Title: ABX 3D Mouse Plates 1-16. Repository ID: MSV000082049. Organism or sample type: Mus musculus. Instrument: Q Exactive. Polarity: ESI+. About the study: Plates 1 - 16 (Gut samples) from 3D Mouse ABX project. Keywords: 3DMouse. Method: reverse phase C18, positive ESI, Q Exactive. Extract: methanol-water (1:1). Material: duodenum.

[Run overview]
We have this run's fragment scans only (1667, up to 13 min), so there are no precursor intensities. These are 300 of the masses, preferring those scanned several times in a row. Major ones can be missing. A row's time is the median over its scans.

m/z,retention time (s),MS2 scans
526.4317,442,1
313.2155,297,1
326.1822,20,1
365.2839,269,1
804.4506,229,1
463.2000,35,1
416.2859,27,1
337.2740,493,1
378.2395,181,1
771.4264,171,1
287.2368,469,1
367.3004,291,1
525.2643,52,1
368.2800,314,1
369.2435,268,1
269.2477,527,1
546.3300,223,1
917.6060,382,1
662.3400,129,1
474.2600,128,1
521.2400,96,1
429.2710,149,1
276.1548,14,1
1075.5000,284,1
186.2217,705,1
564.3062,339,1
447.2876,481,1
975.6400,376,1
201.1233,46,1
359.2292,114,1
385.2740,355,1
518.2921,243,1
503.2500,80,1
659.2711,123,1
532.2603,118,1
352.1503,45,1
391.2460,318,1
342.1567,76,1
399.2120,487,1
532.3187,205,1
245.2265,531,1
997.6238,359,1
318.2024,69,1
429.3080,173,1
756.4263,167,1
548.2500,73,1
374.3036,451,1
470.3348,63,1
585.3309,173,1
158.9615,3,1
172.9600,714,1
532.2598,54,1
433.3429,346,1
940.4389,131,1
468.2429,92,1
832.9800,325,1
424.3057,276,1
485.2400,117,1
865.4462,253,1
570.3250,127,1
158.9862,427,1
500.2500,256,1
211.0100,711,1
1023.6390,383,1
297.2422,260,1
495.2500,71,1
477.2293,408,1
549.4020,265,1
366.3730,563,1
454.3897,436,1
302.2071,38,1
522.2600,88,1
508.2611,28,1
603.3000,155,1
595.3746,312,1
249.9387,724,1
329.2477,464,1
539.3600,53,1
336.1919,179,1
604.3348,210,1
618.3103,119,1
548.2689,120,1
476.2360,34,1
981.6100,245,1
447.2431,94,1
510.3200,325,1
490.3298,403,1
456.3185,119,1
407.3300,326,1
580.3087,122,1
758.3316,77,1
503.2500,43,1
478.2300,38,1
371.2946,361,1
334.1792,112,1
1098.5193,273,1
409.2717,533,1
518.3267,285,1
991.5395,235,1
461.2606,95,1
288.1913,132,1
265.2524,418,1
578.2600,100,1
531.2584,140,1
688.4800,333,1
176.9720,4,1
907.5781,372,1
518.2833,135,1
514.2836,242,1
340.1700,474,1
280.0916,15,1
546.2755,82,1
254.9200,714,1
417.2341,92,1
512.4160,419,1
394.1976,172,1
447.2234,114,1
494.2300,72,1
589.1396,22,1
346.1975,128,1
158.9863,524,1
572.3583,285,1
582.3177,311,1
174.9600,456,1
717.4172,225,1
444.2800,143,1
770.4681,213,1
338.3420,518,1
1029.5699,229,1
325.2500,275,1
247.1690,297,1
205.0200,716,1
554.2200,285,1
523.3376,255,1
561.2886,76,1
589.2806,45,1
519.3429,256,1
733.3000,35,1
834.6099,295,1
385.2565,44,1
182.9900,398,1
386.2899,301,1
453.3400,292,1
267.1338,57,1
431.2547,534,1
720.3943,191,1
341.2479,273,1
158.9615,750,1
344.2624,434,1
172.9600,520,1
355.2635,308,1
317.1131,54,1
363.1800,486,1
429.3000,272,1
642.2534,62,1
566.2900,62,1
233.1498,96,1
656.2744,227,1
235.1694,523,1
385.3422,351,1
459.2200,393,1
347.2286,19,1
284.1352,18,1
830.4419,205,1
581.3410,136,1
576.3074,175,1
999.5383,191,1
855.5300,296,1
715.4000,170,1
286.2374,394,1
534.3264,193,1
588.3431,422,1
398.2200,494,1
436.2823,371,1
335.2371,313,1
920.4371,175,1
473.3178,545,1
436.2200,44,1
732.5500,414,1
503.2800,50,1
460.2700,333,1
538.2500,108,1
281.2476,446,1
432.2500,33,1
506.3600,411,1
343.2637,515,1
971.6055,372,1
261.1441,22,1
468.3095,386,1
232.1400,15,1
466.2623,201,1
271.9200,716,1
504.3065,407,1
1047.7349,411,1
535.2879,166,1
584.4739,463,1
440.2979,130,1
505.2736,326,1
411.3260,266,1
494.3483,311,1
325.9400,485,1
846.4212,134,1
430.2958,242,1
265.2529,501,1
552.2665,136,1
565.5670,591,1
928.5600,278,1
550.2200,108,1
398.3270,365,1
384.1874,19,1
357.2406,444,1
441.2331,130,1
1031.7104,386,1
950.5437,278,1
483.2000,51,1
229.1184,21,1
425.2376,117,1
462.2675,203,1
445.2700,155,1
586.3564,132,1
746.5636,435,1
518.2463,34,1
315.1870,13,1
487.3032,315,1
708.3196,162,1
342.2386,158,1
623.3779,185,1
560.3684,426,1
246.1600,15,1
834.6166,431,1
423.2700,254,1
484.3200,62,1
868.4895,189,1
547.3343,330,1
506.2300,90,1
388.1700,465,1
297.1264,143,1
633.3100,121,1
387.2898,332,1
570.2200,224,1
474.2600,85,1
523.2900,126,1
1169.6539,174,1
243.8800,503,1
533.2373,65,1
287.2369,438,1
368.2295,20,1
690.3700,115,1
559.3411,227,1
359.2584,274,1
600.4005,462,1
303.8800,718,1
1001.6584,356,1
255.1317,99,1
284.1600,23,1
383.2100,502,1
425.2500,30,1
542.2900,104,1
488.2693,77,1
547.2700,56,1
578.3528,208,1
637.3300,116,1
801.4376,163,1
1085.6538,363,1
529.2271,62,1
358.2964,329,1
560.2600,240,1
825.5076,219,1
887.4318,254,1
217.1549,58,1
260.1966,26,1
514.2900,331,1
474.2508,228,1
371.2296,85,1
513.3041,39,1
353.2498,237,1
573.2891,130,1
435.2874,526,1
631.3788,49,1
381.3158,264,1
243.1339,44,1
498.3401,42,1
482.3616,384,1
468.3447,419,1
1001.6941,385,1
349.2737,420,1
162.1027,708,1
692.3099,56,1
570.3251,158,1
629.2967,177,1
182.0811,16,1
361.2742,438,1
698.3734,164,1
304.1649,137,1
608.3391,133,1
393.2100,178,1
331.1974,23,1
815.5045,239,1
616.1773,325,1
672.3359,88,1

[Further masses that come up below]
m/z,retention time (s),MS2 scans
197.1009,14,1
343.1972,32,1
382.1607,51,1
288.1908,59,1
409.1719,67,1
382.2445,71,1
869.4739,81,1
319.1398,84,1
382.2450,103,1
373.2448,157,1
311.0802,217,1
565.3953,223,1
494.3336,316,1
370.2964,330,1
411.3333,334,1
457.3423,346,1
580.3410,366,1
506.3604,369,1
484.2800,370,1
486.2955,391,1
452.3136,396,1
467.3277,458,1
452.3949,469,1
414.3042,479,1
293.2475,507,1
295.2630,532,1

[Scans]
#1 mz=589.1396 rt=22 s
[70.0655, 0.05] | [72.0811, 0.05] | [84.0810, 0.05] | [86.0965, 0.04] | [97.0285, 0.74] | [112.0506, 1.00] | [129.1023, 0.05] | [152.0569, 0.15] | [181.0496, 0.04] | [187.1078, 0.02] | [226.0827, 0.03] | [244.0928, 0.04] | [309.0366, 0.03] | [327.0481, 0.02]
Tentatively Nc1ccn(C2OC(COP(=O)(O)OC3C(CO)OC(n4cnc5c(=O)[nH]c(N)nc54)C3O)C(O)C2O)c(=O)n1 or a related isomer (C19H25N8O12P, [M+H]+). Estimated probability 0.52. Likely class: Pyrimidine nucleotides.
Chance of each structure for C19H25N8O12P [M+H]+: Nc1ccn(C2OC(COP(=O)(O)OC3C(CO)OC(n4cnc5c(=O)[nH]c(N)nc54)C3O)C(O)C2O)c(=O)n1, p=0.16; Nc1ccn(C2OC(CO)C(OP(=O)(O)OCC3OC(n4cnc5c(=O)[nH]c(N)nc54)C(O)C3O)C2O)c(=O)n1, p=0.06; N=c1ccn(C2OC(CO)C(O)C2OP(=O)(O)OCC2OC(n3cnc4c(O)nc(=N)[nH]c43)C(O)C2O)c(O)n1, p=0.03; none of these, p=0.75
Peaks: 152.0569 C5H6N5O+; 112.0506 C4H6N3O+; 97.0285 C5H5O2+; 84.0810 C5H10N+; 72.0811 C4H10N+; 70.0655 C4H8N+

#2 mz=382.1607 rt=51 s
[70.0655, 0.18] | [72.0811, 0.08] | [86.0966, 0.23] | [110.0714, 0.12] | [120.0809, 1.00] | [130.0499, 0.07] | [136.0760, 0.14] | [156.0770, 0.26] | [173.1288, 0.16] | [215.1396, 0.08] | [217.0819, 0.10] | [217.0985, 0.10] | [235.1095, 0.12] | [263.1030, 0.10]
Tentatively Phe-Asp-Thr, CC(O)C(NC(=O)C(CC(=O)O)NC(=O)C(N)Cc1ccccc1)C(=O)O or a related isomer (C17H23N3O7, [M+H]+). Estimated probability 0.52. Likely class: Polypeptides.
Chance of each structure for C17H23N3O7 [M+H]+: Phe-Asp-Thr, CC(O)C(NC(=O)C(CC(=O)O)NC(=O)C(N)Cc1ccccc1)C(=O)O, p=0.41; Phe-Ser-Glu, NC(Cc1ccccc1)C(=O)NC(CO)C(=O)NC(CCC(=O)O)C(=O)O, p=0.05; Ser-Phe-Glu, NC(CO)C(=O)NC(Cc1ccccc1)C(=O)NC(CCC(=O)O)C(=O)O, p=0.03; none of these, p=0.51
Peaks: 263.1030 C13H15N2O4+ (loss of C4H9NO3); 217.0819 C8H13N2O5+ (loss of C9H11NO2); 215.1396 C10H19N2O3+ (loss of C7H5NO4); 173.1288 C8H17N2O2+; 156.0770 C6H10N3O2+; 136.0760 C8H10NO+; 130.0499 C5H8NO3+; 120.0809 C8H10N+; 110.0714 C5H8N3+; 86.0966 C5H12N+; 72.0811 C4H10N+; 70.0655 C4H8N+

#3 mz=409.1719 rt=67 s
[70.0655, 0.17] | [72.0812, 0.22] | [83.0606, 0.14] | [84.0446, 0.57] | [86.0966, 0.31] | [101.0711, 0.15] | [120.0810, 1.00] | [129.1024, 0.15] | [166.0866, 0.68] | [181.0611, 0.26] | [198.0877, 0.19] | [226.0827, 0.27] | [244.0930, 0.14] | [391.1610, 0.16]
Tentatively Gln-Asp-Phe, NC(=O)CCC(N)C(=O)NC(CC(=O)O)C(=O)NC(Cc1ccccc1)C(=O)O or a related isomer (C18H24N4O7, [M+H]+). Estimated probability 0.67. Likely class: Polypeptides.
Peaks: 391.1610 C18H23N4O6+ (loss of H2O); 244.0930 C9H14N3O5+ (loss of C9H11NO2); 226.0827 C9H12N3O4+ (loss of C9H13NO3); 198.0877 C8H12N3O3+; 181.0611 C8H9N2O3+; 166.0866 C9H12NO2+; 120.0810 C8H10N+; 101.0711 C4H9N2O+; 86.0966 C5H12N+; 84.0446 C4H6NO+; 83.0606 C4H7N2+; 72.0812 C4H10N+; 70.0655 C4H8N+

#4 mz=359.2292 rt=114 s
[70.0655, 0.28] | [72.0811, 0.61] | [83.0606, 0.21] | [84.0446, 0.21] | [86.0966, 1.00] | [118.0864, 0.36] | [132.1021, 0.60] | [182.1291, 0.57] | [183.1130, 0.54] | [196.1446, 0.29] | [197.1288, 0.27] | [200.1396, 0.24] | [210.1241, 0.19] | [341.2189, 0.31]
Tentatively Gln-Val-Leu, CC(C)CC(NC(=O)C(NC(=O)C(N)CCC(N)=O)C(C)C)C(=O)O or a related isomer (C16H30N4O5, [M+H]+). Estimated probability 0.51.
Chance of each structure for C16H30N4O5 [M+H]+: Gln-Val-Leu, CC(C)CC(NC(=O)C(NC(=O)C(N)CCC(N)=O)C(C)C)C(=O)O, p=0.33; Gln-Val-Ile, CCC(C)C(NC(=O)C(NC(=O)C(N)CCC(N)=O)C(C)C)C(=O)O, p=0.12; none of these, p=0.55
Peaks: 341.2189 C16H29N4O4+ (loss of H2O); 210.1241 C10H16N3O2+ (loss of C6H15NO3); 200.1396 C9H18N3O2+ (loss of C7H13NO3); 197.1288 C10H17N2O2+ (loss of C6H14N2O3); 196.1446 C10H18N3O+ (loss of C6H13NO4); 183.1130 C9H15N2O2+ (loss of C7H16N2O3); 182.1291 C9H16N3O+ (loss of C7H15NO4); 132.1021 C6H14NO2+; 118.0864 C5H12NO2+; 86.0966 C5H12N+; 84.0446 C4H6NO+; 83.0606 C4H7N2+; 72.0811 C4H10N+; 70.0655 C4H8N+

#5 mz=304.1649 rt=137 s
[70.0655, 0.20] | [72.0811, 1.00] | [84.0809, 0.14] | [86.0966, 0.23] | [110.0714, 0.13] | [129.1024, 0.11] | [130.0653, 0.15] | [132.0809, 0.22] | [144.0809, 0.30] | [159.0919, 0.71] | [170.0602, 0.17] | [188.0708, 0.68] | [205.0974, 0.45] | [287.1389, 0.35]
Tentative: Val-trp (C16H21N3O3, [M+H]+), CC(C)C(N)C(=O)NC(Cc1c[nH]c2ccccc12)C(=O)O, or a close isomer. Compound class: Carboxylic acids and derivatives.
Peaks: 287.1389 C16H19N2O3+ (loss of NH3); 205.0974 C11H13N2O2+ (loss of C5H9NO); 188.0708 C11H10NO2+ (loss of C5H12N2O); 170.0602 C11H8NO+ (loss of C5H14N2O2); 159.0919 C10H11N2+ (loss of C6H11NO3); 144.0809 C10H10N+ (loss of C6H12N2O3); 132.0809 C9H10N+ (loss of C7H12N2O3); 130.0653 C9H8N+ (loss of C7H14N2O3); 110.0714 C5H8N3+ (loss of C11H14O3); 86.0966 C5H12N+; 84.0809 C5H10N+; 72.0811 C4H10N+; 70.0655 C4H8N+

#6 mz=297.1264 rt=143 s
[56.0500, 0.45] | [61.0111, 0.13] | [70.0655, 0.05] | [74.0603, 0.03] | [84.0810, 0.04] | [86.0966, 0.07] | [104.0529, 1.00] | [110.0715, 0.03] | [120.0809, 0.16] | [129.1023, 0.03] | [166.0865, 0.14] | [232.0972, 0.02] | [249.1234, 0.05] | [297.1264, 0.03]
[M+H]+, C14H20N2O3S, CSCCC(N)C(=O)NC(Cc1ccccc1)C(=O)O, H-Met-Phe-OH [level 2]. Belongs to Carboxylic acids and derivatives.
Peaks: 297.1264 precursor; 249.1234 C13H17N2O3+ (loss of CH4S); 232.0972 C13H14NO3+; 166.0865 C9H12NO2+ from *NC(Cc1ccccc1)C(=O)O; 120.0809 C8H10N+ phenylalanine immonium; 104.0529 C4H10NS+ from *C(N)CCSC; 86.0966 C5H12N+; 84.0810 C5H10N+; 74.0603 C3H8NO+; 70.0655 C4H8N+; 61.0111 C2H5S+; 56.0500 C3H6N+

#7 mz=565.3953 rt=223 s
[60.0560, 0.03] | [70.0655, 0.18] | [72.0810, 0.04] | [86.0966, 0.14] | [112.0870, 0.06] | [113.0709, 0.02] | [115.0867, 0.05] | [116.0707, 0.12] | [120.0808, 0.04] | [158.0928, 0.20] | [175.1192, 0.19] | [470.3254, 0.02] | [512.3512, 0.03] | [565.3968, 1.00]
Tentatively Arg-CA, CC(CCC(=O)NC(CCCNC(=N)N)C(=O)O)C1CCC2C3C(O)CC4CC(O)CCC4(C)C3CC(O)C12C or a related isomer (C30H52N4O6, [M+H]+). Estimated probability 0.62. Likely class: Steroids and steroid derivatives.
Peaks: 565.3968 precursor; 512.3512 C30H46N3O4+ (loss of 2 H2O + NH3); 175.1192 C6H15N4O2+; 158.0928 C6H12N3O2+; 120.0808 C8H10N+; 116.0707 C5H10NO2+; 115.0867 C5H11N2O+; 113.0709 C5H9N2O+; 112.0870 C5H10N3+; 86.0966 C5H12N+; 72.0810 C4H10N+; 70.0655 C4H8N+

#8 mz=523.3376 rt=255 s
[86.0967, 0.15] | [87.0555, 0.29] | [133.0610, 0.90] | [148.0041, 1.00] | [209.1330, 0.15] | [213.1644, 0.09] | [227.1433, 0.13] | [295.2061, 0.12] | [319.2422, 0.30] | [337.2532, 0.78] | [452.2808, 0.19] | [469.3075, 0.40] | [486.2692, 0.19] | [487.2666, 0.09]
Likely Asn-CA, CC(CCC(=O)NC(CC(N)=O)C(=O)O)C1CCC2C3C(O)CC4CC(O)CCC4(C)C3CC(O)C12C or a close isomer (C28H46N2O7, [M+H]+). Estimated probability 0.86. Likely class: Steroids and steroid derivatives.
Chance of each structure for C28H46N2O7 [M+H]+: Asn-CA, CC(CCC(=O)NC(CC(N)=O)C(=O)O)C1CCC2C3C(O)CC4CC(O)CCC4(C)C3CC(O)C12C, p=0.24; none of these, p=0.76
Peaks: 469.3075 C28H41N2O4+ (loss of 3 H2O); 452.2808 C28H38NO4+; 227.1433 C16H19O+; 213.1644 C16H21+; 209.1330 C16H17+; 133.0610 C4H9N2O3+; 87.0555 C3H7N2O+; 86.0967 C5H12N+

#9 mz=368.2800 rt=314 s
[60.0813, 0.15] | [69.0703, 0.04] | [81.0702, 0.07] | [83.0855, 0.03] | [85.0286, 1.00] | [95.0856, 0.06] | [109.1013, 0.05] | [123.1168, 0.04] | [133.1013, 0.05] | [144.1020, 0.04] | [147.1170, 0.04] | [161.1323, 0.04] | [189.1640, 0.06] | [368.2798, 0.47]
CAR 14:2, C21H37NO4, [M+H]+; acylcarnitine by its class-specific fragments.
Peaks: 368.2798 precursor; 189.1640 C14H21+ (loss of C7H17NO4); 133.1013 C10H13+; 123.1168 C9H15+; 109.1013 C8H13+; 95.0856 C7H11+; 85.0286 C4H5O2+; 81.0702 C6H9+; 69.0703 C5H9+; 60.0813 C3H10N+

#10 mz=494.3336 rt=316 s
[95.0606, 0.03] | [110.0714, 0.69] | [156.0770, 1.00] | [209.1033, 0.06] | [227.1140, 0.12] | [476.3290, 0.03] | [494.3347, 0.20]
Tentatively CCCCCCCCCCCCCC(=O)NCC(=O)NC(C)C(=O)NC(Cc1cnc[nH]1)C(=O)O or a related isomer (C25H43N5O5, [M+H]+). Estimated probability 0.66. Likely class: Polypeptides.
Peaks: 494.3347 precursor; 227.1140 C9H15N4O3+; 209.1033 C9H13N4O2+; 156.0770 C6H10N3O2+; 110.0714 C5H8N3+

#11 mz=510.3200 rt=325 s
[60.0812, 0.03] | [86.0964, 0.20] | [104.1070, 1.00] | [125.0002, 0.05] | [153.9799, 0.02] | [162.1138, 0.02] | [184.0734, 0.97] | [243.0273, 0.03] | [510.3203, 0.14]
Tentatively the lipid LPC 16:1;O (C24H48NO8P, [M+H]+). Estimated probability 0.95.
Peaks: 510.3203 precursor; 184.0734 C5H15NO4P+; 125.0002 C2H6O4P+; 104.1070 C5H14NO+; 86.0964 C5H12N+

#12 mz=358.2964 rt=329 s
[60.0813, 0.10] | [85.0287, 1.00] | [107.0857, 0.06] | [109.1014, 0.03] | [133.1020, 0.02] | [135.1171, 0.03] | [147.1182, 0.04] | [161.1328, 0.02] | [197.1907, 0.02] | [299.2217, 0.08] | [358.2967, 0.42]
acylcarnitine; CAR 13:0; C20H39NO4; [M+H]+.
Peaks: 358.2967 precursor; 299.2217 C17H31O4+ (loss of C3H9N); 107.0857 C8H11+; 85.0287 C4H5O2+; 60.0813 C3H10N+

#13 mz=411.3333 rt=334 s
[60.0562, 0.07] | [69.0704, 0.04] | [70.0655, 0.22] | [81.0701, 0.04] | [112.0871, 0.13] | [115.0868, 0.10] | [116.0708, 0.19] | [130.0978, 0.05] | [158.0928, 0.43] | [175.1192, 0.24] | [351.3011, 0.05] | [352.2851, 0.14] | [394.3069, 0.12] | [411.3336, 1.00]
Tentatively the lipid FA 16:1 amide of arginine (C22H42N4O3, [M+H]+). Estimated probability 0.79.
Peaks: 411.3336 precursor; 394.3069 C22H40N3O3+ (loss of NH3); 352.2851 C21H38NO3+ (loss of CH5N3); 351.3011 C21H39N2O2+ (loss of CH4N2O); 175.1192 C6H15N4O2+; 158.0928 C6H12N3O2+; 130.0978 C5H12N3O+; 116.0708 C5H10NO2+; 115.0868 C5H11N2O+; 112.0871 C5H10N3+; 81.0701 C6H9+; 70.0655 C4H8N+; 69.0704 C5H9+

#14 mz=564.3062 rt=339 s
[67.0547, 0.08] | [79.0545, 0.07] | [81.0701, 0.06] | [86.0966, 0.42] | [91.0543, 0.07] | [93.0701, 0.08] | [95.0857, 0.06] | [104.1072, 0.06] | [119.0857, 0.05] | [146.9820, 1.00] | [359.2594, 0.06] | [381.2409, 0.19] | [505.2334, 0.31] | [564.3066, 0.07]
Probably LPC 20:5, C28H48NO7P, as [M+Na]+. Estimated probability 0.81.
Peaks: 564.3066 precursor; 505.2334 C25H39NaO7P+ (loss of C3H9N); 359.2594 C23H35O3+; 146.9820 C2H5NaO4P+; 119.0857 C9H11+; 104.1072 C5H14NO+; 95.0857 C7H11+; 93.0701 C7H9+; 91.0543 C7H7+; 86.0966 C5H12N+; 81.0701 C6H9+; 79.0545 C6H7+; 67.0547 C5H7+

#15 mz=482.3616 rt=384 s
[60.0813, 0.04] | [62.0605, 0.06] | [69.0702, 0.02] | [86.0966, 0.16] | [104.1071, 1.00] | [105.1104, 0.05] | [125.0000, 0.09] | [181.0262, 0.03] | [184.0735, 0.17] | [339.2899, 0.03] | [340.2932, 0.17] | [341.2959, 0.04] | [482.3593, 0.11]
C24H52NO6P, seen as [M+H]+: LPC O-16:0. Compound class: ether lysophosphatidylcholine.
Peaks: 482.3593 precursor; 184.0735 C5H15NO4P+; 125.0000 C2H6O4P+; 104.1071 C5H14NO+; 86.0966 C5H12N+; 60.0813 C3H10N+

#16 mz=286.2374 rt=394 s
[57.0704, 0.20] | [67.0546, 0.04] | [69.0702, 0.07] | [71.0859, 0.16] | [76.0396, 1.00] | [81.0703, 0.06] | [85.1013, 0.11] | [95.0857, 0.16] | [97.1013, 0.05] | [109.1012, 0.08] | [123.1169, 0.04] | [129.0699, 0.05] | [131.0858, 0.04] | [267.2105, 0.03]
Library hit: Gly-C14:0; C16H31NO3; [M+H]+; CCCCCCCCCCCCCC(=O)NCC(=O)O. Chain, branch and double-bond positions are not determined. (Organic acids and derivatives / Carboxylic acids and derivatives).
Peaks: 123.1169 C9H15+ (loss of C7H17NO3); 109.1012 C8H13+ (loss of C8H19NO3); 97.1013 C7H13+ (loss of C9H19NO3); 95.0857 C7H11+ (loss of C9H21NO3); 85.1013 C6H13+; 81.0703 C6H9+; 76.0396 C2H6NO2+; 71.0859 C5H11+; 69.0702 C5H9+; 67.0546 C5H7+; 57.0704 C4H9+

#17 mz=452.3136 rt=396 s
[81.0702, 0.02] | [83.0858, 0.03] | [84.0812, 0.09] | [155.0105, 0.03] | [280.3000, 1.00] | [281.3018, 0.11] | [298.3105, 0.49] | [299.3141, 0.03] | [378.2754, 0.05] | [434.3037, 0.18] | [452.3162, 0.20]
Tentative: LPE O-17:1 (C22H46NO6P, [M+H]+). Class: ether lysophosphatidylethanolamine.
Peaks: 452.3162 precursor; 298.3105 C19H40NO+ (loss of C3H7O5P); 280.3000 C19H38N+ (loss of C3H9O6P); 155.0105 C3H8O5P+; 84.0812 C5H10N+

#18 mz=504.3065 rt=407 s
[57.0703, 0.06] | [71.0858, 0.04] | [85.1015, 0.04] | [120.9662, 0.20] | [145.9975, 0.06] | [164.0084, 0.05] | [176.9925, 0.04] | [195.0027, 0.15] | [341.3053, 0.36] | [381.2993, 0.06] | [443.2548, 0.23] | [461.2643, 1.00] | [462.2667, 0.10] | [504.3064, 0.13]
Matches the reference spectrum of LPE 18:0: C23H48NO7P, ion [M+Na]+. Belongs to lysophosphatidylethanolamine.
Peaks: 504.3064 precursor; 461.2643 C21H43NaO7P+ (loss of C2H5N); 443.2548 C21H41NaO6P+ (loss of C2H7NO); 381.2993 C21H42NaO4+ (loss of C2H6NO3P); 341.3053 C21H41O3+ (loss of C2H7NNaO4P); 195.0027 C3H9NaO6P+; 176.9925 C3H7NaO5P+; 164.0084 C2H8NNaO4P+; 145.9975 C2H6NNaO3P+

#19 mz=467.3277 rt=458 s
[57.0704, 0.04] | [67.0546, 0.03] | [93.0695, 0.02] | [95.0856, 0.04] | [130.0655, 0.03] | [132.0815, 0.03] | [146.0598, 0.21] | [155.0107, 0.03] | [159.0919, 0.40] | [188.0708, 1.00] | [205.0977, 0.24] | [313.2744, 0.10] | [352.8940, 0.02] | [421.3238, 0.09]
Tentatively the lipid FA 18:2 amide of tryptophan (C29H42N2O3, [M+H]+). Estimated probability 0.68.
Peaks: 421.3238 C28H41N2O+ (loss of CH2O2); 313.2744 C19H37O3+ (loss of C10H6N2); 205.0977 C11H13N2O2+; 188.0708 C11H10NO2+; 159.0919 C10H11N2+; 146.0598 C9H8NO+

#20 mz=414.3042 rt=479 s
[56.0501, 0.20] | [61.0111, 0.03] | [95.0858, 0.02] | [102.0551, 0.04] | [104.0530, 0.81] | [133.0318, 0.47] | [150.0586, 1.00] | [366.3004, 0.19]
Probably FA 18:1 amide of methionine, C23H43NO3S, as [M+H]+. Estimated probability 0.79.
Peaks: 366.3004 C22H40NO3+ (loss of CH4S); 150.0586 C5H12NO2S+; 133.0318 C5H9O2S+; 104.0530 C4H10NS+; 56.0501 C3H6N+

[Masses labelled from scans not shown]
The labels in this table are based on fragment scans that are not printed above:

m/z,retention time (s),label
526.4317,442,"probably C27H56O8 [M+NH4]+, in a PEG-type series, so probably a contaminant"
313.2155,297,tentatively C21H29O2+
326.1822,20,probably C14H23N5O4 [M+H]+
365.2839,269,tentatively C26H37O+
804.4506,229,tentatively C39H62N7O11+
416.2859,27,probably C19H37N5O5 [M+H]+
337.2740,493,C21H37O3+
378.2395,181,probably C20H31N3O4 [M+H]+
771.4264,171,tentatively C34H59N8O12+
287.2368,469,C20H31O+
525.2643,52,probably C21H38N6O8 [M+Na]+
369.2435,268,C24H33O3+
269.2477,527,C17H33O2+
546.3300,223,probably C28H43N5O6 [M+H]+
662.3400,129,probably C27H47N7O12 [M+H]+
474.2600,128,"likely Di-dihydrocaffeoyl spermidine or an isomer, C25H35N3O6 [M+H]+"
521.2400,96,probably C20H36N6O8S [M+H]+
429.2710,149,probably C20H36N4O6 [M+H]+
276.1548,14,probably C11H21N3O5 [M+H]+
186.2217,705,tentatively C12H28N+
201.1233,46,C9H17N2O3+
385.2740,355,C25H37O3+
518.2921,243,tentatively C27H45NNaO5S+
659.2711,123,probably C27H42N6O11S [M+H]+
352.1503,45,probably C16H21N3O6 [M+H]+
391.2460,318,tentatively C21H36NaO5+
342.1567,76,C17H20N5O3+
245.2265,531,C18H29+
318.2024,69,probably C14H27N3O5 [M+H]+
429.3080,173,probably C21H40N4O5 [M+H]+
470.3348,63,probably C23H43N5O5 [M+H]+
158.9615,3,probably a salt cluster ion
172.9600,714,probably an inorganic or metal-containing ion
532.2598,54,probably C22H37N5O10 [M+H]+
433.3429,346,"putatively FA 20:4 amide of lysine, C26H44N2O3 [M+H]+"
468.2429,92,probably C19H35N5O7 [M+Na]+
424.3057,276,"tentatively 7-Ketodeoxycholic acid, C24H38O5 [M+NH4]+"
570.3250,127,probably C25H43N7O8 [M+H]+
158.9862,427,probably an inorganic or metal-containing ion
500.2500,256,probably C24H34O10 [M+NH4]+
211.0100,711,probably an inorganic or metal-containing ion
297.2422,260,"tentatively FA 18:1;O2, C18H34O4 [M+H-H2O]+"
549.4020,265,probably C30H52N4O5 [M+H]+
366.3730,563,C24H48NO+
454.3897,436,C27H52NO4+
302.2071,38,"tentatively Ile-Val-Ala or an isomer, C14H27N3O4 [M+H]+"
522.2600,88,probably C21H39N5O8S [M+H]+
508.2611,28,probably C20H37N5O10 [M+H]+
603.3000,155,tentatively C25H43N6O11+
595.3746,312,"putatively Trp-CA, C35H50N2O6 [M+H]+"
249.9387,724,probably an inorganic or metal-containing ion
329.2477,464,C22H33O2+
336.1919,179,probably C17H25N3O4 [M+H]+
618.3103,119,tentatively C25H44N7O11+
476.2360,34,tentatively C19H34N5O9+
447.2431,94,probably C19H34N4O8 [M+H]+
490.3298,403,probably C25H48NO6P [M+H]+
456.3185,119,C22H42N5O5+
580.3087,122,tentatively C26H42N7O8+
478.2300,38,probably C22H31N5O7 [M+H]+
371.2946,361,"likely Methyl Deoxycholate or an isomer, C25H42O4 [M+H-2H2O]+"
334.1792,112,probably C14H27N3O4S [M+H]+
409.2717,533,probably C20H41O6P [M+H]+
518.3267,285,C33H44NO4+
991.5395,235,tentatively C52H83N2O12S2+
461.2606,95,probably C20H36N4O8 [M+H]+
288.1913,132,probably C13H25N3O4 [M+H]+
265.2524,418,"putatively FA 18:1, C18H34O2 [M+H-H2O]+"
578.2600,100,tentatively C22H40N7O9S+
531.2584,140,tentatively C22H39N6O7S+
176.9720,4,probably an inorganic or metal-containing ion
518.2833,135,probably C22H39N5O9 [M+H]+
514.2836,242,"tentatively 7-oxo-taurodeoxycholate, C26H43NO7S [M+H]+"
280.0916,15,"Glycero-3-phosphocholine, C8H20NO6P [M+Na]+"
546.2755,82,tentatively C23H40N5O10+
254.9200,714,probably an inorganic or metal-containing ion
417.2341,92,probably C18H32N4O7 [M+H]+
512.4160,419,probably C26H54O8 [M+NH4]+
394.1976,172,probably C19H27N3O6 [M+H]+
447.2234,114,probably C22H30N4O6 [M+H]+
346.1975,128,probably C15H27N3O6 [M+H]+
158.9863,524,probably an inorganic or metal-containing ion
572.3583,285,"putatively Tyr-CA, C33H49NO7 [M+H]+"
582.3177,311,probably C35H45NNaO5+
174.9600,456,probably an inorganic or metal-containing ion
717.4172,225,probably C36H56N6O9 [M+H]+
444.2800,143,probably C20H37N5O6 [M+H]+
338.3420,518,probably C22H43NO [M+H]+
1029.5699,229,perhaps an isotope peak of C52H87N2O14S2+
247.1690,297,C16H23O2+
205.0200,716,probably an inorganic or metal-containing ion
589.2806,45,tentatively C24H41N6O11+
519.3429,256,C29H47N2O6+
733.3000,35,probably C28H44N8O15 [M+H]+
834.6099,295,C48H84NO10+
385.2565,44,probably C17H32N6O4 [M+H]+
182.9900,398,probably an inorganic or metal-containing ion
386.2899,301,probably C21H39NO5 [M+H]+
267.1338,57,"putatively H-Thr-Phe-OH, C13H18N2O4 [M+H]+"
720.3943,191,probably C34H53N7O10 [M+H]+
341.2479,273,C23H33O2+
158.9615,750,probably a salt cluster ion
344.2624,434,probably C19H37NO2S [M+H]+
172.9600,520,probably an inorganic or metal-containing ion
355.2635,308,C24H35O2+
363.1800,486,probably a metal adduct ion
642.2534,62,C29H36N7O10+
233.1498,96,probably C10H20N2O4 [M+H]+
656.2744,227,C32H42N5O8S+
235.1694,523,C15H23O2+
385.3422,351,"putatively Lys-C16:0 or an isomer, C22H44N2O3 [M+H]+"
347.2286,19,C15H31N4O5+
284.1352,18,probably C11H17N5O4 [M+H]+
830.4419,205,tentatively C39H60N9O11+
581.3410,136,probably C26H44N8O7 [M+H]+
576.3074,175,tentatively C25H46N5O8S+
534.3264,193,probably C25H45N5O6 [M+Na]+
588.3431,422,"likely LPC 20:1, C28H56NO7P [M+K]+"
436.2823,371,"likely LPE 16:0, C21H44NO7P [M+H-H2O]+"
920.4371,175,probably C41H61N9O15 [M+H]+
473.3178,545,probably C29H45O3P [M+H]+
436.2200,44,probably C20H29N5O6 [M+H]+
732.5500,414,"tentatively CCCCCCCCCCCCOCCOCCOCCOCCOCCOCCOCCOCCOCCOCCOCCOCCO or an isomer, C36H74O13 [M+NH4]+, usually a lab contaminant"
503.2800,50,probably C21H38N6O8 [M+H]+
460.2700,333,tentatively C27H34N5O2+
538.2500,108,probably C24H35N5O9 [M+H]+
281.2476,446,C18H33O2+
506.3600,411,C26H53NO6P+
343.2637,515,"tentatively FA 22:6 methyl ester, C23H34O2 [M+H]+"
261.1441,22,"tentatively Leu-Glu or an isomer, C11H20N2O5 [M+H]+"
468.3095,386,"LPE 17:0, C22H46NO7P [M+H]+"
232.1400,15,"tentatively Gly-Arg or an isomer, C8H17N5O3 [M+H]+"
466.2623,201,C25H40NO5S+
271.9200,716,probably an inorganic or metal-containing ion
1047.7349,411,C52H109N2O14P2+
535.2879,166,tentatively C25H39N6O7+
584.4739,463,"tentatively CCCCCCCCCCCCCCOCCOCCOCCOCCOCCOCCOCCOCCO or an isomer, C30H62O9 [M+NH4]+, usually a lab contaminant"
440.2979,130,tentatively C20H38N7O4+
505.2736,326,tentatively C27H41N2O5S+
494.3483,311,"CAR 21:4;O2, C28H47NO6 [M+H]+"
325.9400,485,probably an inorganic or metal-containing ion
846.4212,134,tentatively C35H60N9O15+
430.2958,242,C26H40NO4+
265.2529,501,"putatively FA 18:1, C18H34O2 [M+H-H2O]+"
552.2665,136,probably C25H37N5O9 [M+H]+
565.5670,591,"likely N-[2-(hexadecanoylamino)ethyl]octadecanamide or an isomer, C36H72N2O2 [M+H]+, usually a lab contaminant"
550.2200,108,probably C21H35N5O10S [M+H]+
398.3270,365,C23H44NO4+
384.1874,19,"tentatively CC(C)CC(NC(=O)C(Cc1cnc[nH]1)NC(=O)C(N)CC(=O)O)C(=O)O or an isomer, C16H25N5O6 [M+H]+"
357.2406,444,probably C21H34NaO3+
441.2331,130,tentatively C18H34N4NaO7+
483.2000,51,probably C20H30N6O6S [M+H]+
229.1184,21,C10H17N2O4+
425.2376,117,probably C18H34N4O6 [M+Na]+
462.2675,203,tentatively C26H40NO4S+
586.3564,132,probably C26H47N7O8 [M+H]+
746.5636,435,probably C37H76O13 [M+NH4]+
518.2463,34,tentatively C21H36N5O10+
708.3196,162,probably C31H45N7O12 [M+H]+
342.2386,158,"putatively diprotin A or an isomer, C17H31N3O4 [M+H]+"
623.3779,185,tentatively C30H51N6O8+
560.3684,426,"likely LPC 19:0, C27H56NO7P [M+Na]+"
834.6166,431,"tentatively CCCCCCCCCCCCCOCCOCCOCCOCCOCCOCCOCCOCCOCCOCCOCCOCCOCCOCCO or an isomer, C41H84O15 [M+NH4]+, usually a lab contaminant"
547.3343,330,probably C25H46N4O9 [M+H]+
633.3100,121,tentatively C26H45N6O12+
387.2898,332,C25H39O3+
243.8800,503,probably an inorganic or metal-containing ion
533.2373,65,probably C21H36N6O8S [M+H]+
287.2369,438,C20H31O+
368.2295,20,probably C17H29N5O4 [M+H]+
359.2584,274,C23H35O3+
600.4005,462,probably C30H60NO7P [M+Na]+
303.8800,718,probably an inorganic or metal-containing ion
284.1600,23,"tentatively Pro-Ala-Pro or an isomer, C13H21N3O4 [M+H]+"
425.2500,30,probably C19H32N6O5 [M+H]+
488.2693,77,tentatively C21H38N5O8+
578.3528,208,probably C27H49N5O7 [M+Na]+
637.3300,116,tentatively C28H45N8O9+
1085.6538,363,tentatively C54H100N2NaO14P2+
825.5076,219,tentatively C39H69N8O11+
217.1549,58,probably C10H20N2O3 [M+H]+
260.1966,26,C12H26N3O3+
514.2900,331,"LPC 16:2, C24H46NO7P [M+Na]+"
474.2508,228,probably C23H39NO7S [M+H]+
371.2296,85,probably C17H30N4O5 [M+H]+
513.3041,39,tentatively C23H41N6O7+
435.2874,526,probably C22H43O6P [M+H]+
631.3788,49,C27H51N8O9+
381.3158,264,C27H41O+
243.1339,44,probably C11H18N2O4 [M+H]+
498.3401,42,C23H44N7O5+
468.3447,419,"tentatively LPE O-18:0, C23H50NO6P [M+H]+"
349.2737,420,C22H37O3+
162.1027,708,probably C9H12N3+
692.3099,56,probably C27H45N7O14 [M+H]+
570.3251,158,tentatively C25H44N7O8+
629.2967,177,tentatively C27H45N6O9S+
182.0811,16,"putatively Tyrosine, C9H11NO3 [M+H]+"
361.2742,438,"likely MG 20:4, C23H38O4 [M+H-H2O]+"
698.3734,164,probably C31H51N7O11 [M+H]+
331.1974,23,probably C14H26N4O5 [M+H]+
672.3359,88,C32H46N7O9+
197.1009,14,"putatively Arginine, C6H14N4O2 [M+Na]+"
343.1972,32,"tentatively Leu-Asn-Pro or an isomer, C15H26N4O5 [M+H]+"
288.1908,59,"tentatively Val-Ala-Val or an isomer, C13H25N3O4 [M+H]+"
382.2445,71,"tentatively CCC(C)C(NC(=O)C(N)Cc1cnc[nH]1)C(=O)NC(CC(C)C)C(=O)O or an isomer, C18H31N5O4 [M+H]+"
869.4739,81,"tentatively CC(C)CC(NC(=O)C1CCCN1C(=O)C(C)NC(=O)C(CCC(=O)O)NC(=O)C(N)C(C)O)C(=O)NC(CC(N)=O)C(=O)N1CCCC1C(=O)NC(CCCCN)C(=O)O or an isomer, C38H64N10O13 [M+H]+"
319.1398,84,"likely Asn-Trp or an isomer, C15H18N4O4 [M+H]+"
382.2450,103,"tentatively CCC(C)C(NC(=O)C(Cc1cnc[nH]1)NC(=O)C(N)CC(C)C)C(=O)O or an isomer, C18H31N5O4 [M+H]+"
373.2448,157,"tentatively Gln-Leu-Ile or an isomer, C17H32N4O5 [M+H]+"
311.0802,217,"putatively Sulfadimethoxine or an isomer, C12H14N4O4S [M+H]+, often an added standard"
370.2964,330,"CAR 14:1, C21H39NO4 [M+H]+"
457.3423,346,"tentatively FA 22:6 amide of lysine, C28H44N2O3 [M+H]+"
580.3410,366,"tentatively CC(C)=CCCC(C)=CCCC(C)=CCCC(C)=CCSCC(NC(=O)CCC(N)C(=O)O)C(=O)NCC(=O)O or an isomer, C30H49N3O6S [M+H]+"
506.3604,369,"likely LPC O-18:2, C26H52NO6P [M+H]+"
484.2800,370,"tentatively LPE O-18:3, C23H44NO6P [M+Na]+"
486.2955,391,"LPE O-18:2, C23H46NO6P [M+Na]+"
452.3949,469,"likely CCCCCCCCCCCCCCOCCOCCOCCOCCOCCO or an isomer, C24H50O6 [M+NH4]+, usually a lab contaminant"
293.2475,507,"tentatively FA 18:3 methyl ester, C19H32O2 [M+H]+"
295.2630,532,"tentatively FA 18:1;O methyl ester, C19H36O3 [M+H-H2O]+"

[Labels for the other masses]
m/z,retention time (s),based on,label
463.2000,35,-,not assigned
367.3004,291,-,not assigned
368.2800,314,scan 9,"CAR 14:2, C21H37NO4 [M+H]+"
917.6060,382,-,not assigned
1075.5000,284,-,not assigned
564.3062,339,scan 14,"likely LPC 20:5, C28H48NO7P [M+Na]+"
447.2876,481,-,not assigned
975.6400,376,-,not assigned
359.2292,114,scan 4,"tentatively Gln-Val-Leu or an isomer, C16H30N4O5 [M+H]+"
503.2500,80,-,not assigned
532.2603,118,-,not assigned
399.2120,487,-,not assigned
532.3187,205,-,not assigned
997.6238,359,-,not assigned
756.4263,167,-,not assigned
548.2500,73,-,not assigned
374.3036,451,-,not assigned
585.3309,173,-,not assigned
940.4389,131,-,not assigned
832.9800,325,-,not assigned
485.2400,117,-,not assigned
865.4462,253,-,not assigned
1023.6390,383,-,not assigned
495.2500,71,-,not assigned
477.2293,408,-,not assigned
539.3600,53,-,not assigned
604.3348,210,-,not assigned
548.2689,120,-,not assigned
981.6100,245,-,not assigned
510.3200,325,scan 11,"tentatively LPC 16:1;O, C24H48NO8P [M+H]+"
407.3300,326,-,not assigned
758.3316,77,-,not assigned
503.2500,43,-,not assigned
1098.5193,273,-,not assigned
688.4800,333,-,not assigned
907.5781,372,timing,probably [2M+H]+ of the molecule that gives 436.2823 (likely LPE 16:0)
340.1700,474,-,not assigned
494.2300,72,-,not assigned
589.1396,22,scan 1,"tentatively Nc1ccn(C2OC(COP(=O)(O)OC3C(CO)OC(n4cnc5c(=O)[nH]c(N)nc54)C3O)C(O)C2O)c(=O)n1 or an isomer, C19H25N8O12P [M+H]+"
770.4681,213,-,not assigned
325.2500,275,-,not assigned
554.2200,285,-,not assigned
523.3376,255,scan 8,"likely Asn-CA or an isomer, C28H46N2O7 [M+H]+"
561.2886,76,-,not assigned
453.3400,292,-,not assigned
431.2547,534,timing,probably [M+Na]+ of the molecule that gives 409.2717 (C20H41O6P)
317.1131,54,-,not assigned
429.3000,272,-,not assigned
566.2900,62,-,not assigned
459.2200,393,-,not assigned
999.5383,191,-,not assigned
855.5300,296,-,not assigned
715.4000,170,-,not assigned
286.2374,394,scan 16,"putatively Gly-C14:0 or an isomer, C16H31NO3 [M+H]+"
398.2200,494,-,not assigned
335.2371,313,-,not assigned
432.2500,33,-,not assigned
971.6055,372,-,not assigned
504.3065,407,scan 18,"putatively LPE 18:0, C23H48NO7P [M+Na]+"
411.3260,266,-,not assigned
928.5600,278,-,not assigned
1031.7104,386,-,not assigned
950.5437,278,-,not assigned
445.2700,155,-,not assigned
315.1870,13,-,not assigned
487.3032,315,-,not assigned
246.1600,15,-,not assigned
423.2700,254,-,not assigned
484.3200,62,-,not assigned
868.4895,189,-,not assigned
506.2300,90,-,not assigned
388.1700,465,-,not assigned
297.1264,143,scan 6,"putatively H-Met-Phe-OH, C14H20N2O3S [M+H]+"
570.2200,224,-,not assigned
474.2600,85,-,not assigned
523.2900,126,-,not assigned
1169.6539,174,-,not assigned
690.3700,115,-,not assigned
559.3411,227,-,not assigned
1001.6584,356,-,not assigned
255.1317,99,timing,probably [M+Na]+ of the molecule that gives 233.1498 (C10H20N2O4)
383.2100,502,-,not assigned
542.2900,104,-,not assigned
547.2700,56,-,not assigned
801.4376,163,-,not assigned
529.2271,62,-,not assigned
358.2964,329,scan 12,"CAR 13:0, C20H39NO4 [M+H]+"
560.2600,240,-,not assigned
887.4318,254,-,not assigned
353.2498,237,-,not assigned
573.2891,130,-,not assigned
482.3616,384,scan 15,"putatively LPC O-16:0, C24H52NO6P [M+H]+"
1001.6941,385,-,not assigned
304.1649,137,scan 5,"tentatively Val-trp or an isomer, C16H21N3O3 [M+H]+"
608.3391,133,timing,probably [M+Na]+ of the molecule that gives 586.3564 (C26H47N7O8)
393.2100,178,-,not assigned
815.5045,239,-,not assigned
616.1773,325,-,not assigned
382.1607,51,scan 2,"tentatively Phe-Asp-Thr or an isomer, C17H23N3O7 [M+H]+"
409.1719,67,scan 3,"tentatively Gln-Asp-Phe or an isomer, C18H24N4O7 [M+H]+"
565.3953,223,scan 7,"tentatively Arg-CA or an isomer, C30H52N4O6 [M+H]+"
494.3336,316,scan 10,"tentatively CCCCCCCCCCCCCC(=O)NCC(=O)NC(C)C(=O)NC(Cc1cnc[nH]1)C(=O)O or an isomer, C25H43N5O5 [M+H]+"
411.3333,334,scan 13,"tentatively FA 16:1 amide of arginine, C22H42N4O3 [M+H]+"
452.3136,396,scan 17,"tentatively LPE O-17:1 or an isomer, C22H46NO6P [M+H]+"
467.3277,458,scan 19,"tentatively FA 18:2 amide of tryptophan, C29H42N2O3 [M+H]+"
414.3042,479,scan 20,"likely FA 18:1 amide of methionine, C23H43NO3S [M+H]+"

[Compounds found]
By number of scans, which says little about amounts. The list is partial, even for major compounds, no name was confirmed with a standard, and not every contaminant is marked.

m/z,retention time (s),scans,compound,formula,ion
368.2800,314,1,CAR 14:2,C21H37NO4,[M+H]+
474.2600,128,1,likely Di-dihydrocaffeoyl spermidine or an isomer,C25H35N3O6,[M+H]+
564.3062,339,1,likely LPC 20:5,C28H48NO7P,[M+Na]+
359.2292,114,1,tentatively Gln-Val-Leu or an isomer,C16H30N4O5,[M+H]+
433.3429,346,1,putatively FA 20:4 amide of lysine,C26H44N2O3,[M+H]+
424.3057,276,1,tentatively 7-Ketodeoxycholic acid,C24H38O5,[M+NH4]+
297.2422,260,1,tentatively FA 18:1;O2,C18H34O4,[M+H-H2O]+
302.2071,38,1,tentatively Ile-Val-Ala or an isomer,C14H27N3O4,[M+H]+
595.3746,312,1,putatively Trp-CA,C35H50N2O6,[M+H]+
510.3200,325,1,tentatively LPC 16:1;O,C24H48NO8P,[M+H]+
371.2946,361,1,likely Methyl Deoxycholate or an isomer,C25H42O4,[M+H-2H2O]+
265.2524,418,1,putatively FA 18:1,C18H34O2,[M+H-H2O]+
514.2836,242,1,tentatively 7-oxo-taurodeoxycholate,C26H43NO7S,[M+H]+
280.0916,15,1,Glycero-3-phosphocholine,C8H20NO6P,[M+Na]+
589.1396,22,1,tentatively Nc1ccn(C2OC(COP(=O)(O)OC3C(CO)OC(n4cnc5c(=O)[nH]c(N)nc54)C3O)C(O)C2O)c(=O)n1 or an isomer,C19H25N8O12P,[M+H]+
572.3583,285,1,putatively Tyr-CA,C33H49NO7,[M+H]+
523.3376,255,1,likely Asn-CA or an isomer,C28H46N2O7,[M+H]+
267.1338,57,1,putatively H-Thr-Phe-OH,C13H18N2O4,[M+H]+
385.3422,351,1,putatively Lys-C16:0 or an isomer,C22H44N2O3,[M+H]+
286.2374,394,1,putatively Gly-C14:0 or an isomer,C16H31NO3,[M+H]+
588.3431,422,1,likely LPC 20:1,C28H56NO7P,[M+K]+
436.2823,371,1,likely LPE 16:0,C21H44NO7P,[M+H-H2O]+
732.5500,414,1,"tentatively CCCCCCCCCCCCOCCOCCOCCOCCOCCOCCOCCOCCOCCOCCOCCOCCO or an isomer, usually a lab contaminant",C36H74O13,[M+NH4]+
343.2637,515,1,tentatively FA 22:6 methyl ester,C23H34O2,[M+H]+
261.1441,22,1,tentatively Leu-Glu or an isomer,C11H20N2O5,[M+H]+
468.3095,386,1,LPE 17:0,C22H46NO7P,[M+H]+
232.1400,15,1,tentatively Gly-Arg or an isomer,C8H17N5O3,[M+H]+
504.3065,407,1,putatively LPE 18:0,C23H48NO7P,[M+Na]+
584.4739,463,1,"tentatively CCCCCCCCCCCCCCOCCOCCOCCOCCOCCOCCOCCOCCO or an isomer, usually a lab contaminant",C30H62O9,[M+NH4]+
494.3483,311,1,CAR 21:4;O2,C28H47NO6,[M+H]+
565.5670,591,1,"likely N-[2-(hexadecanoylamino)ethyl]octadecanamide or an isomer, usually a lab contaminant",C36H72N2O2,[M+H]+
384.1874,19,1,tentatively CC(C)CC(NC(=O)C(Cc1cnc[nH]1)NC(=O)C(N)CC(=O)O)C(=O)O or an isomer,C16H25N5O6,[M+H]+
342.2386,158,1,putatively diprotin A or an isomer,C17H31N3O4,[M+H]+
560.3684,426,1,likely LPC 19:0,C27H56NO7P,[M+Na]+
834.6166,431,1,"tentatively CCCCCCCCCCCCCOCCOCCOCCOCCOCCOCCOCCOCCOCCOCCOCCOCCOCCOCCO or an isomer, usually a lab contaminant",C41H84O15,[M+NH4]+
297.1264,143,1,putatively H-Met-Phe-OH,C14H20N2O3S,[M+H]+
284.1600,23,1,tentatively Pro-Ala-Pro or an isomer,C13H21N3O4,[M+H]+
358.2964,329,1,CAR 13:0,C20H39NO4,[M+H]+
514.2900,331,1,LPC 16:2,C24H46NO7P,[M+Na]+
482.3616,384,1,putatively LPC O-16:0,C24H52NO6P,[M+H]+
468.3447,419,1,tentatively LPE O-18:0,C23H50NO6P,[M+H]+
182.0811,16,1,putatively Tyrosine,C9H11NO3,[M+H]+
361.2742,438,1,likely MG 20:4,C23H38O4,[M+H-H2O]+
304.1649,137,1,tentatively Val-trp or an isomer,C16H21N3O3,[M+H]+
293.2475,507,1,tentatively FA 18:3 methyl ester,C19H32O2,[M+H]+
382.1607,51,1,tentatively Phe-Asp-Thr or an isomer,C17H23N3O7,[M+H]+
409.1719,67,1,tentatively Gln-Asp-Phe or an isomer,C18H24N4O7,[M+H]+
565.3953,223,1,tentatively Arg-CA or an isomer,C30H52N4O6,[M+H]+
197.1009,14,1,putatively Arginine,C6H14N4O2,[M+Na]+
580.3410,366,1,tentatively CC(C)=CCCC(C)=CCCC(C)=CCCC(C)=CCSCC(NC(=O)CCC(N)C(=O)O)C(=O)NCC(=O)O or an isomer,C30H49N3O6S,[M+H]+
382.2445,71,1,tentatively CCC(C)C(NC(=O)C(N)Cc1cnc[nH]1)C(=O)NC(CC(C)C)C(=O)O or an isomer,C18H31N5O4,[M+H]+
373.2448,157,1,tentatively Gln-Leu-Ile or an isomer,C17H32N4O5,[M+H]+
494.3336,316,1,tentatively CCCCCCCCCCCCCC(=O)NCC(=O)NC(C)C(=O)NC(Cc1cnc[nH]1)C(=O)O or an isomer,C25H43N5O5,[M+H]+
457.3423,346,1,tentatively FA 22:6 amide of lysine,C28H44N2O3,[M+H]+
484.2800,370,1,tentatively LPE O-18:3,C23H44NO6P,[M+Na]+
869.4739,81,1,tentatively CC(C)CC(NC(=O)C1CCCN1C(=O)C(C)NC(=O)C(CCC(=O)O)NC(=O)C(N)C(C)O)C(=O)NC(CC(N)=O)C(=O)N1CCCC1C(=O)NC(CCCCN)C(=O)O or an isomer,C38H64N10O13,[M+H]+
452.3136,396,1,tentatively LPE O-17:1 or an isomer,C22H46NO6P,[M+H]+
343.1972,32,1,tentatively Leu-Asn-Pro or an isomer,C15H26N4O5,[M+H]+
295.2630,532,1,tentatively FA 18:1;O methyl ester,C19H36O3,[M+H-H2O]+
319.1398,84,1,likely Asn-Trp or an isomer,C15H18N4O4,[M+H]+
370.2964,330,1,CAR 14:1,C21H39NO4,[M+H]+
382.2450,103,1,tentatively CCC(C)C(NC(=O)C(Cc1cnc[nH]1)NC(=O)C(N)CC(C)C)C(=O)O or an isomer,C18H31N5O4,[M+H]+
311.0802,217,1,"putatively Sulfadimethoxine or an isomer, often an added standard",C12H14N4O4S,[M+H]+
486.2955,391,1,LPE O-18:2,C23H46NO6P,[M+Na]+
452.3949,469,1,"likely CCCCCCCCCCCCCCOCCOCCOCCOCCOCCO or an isomer, usually a lab contaminant",C24H50O6,[M+NH4]+
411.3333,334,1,tentatively FA 16:1 amide of arginine,C22H42N4O3,[M+H]+
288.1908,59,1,tentatively Val-Ala-Val or an isomer,C13H25N3O4,[M+H]+
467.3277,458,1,tentatively FA 18:2 amide of tryptophan,C29H42N2O3,[M+H]+
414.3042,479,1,likely FA 18:1 amide of methionine,C23H43NO3S,[M+H]+
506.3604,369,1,likely LPC O-18:2,C26H52NO6P,[M+H]+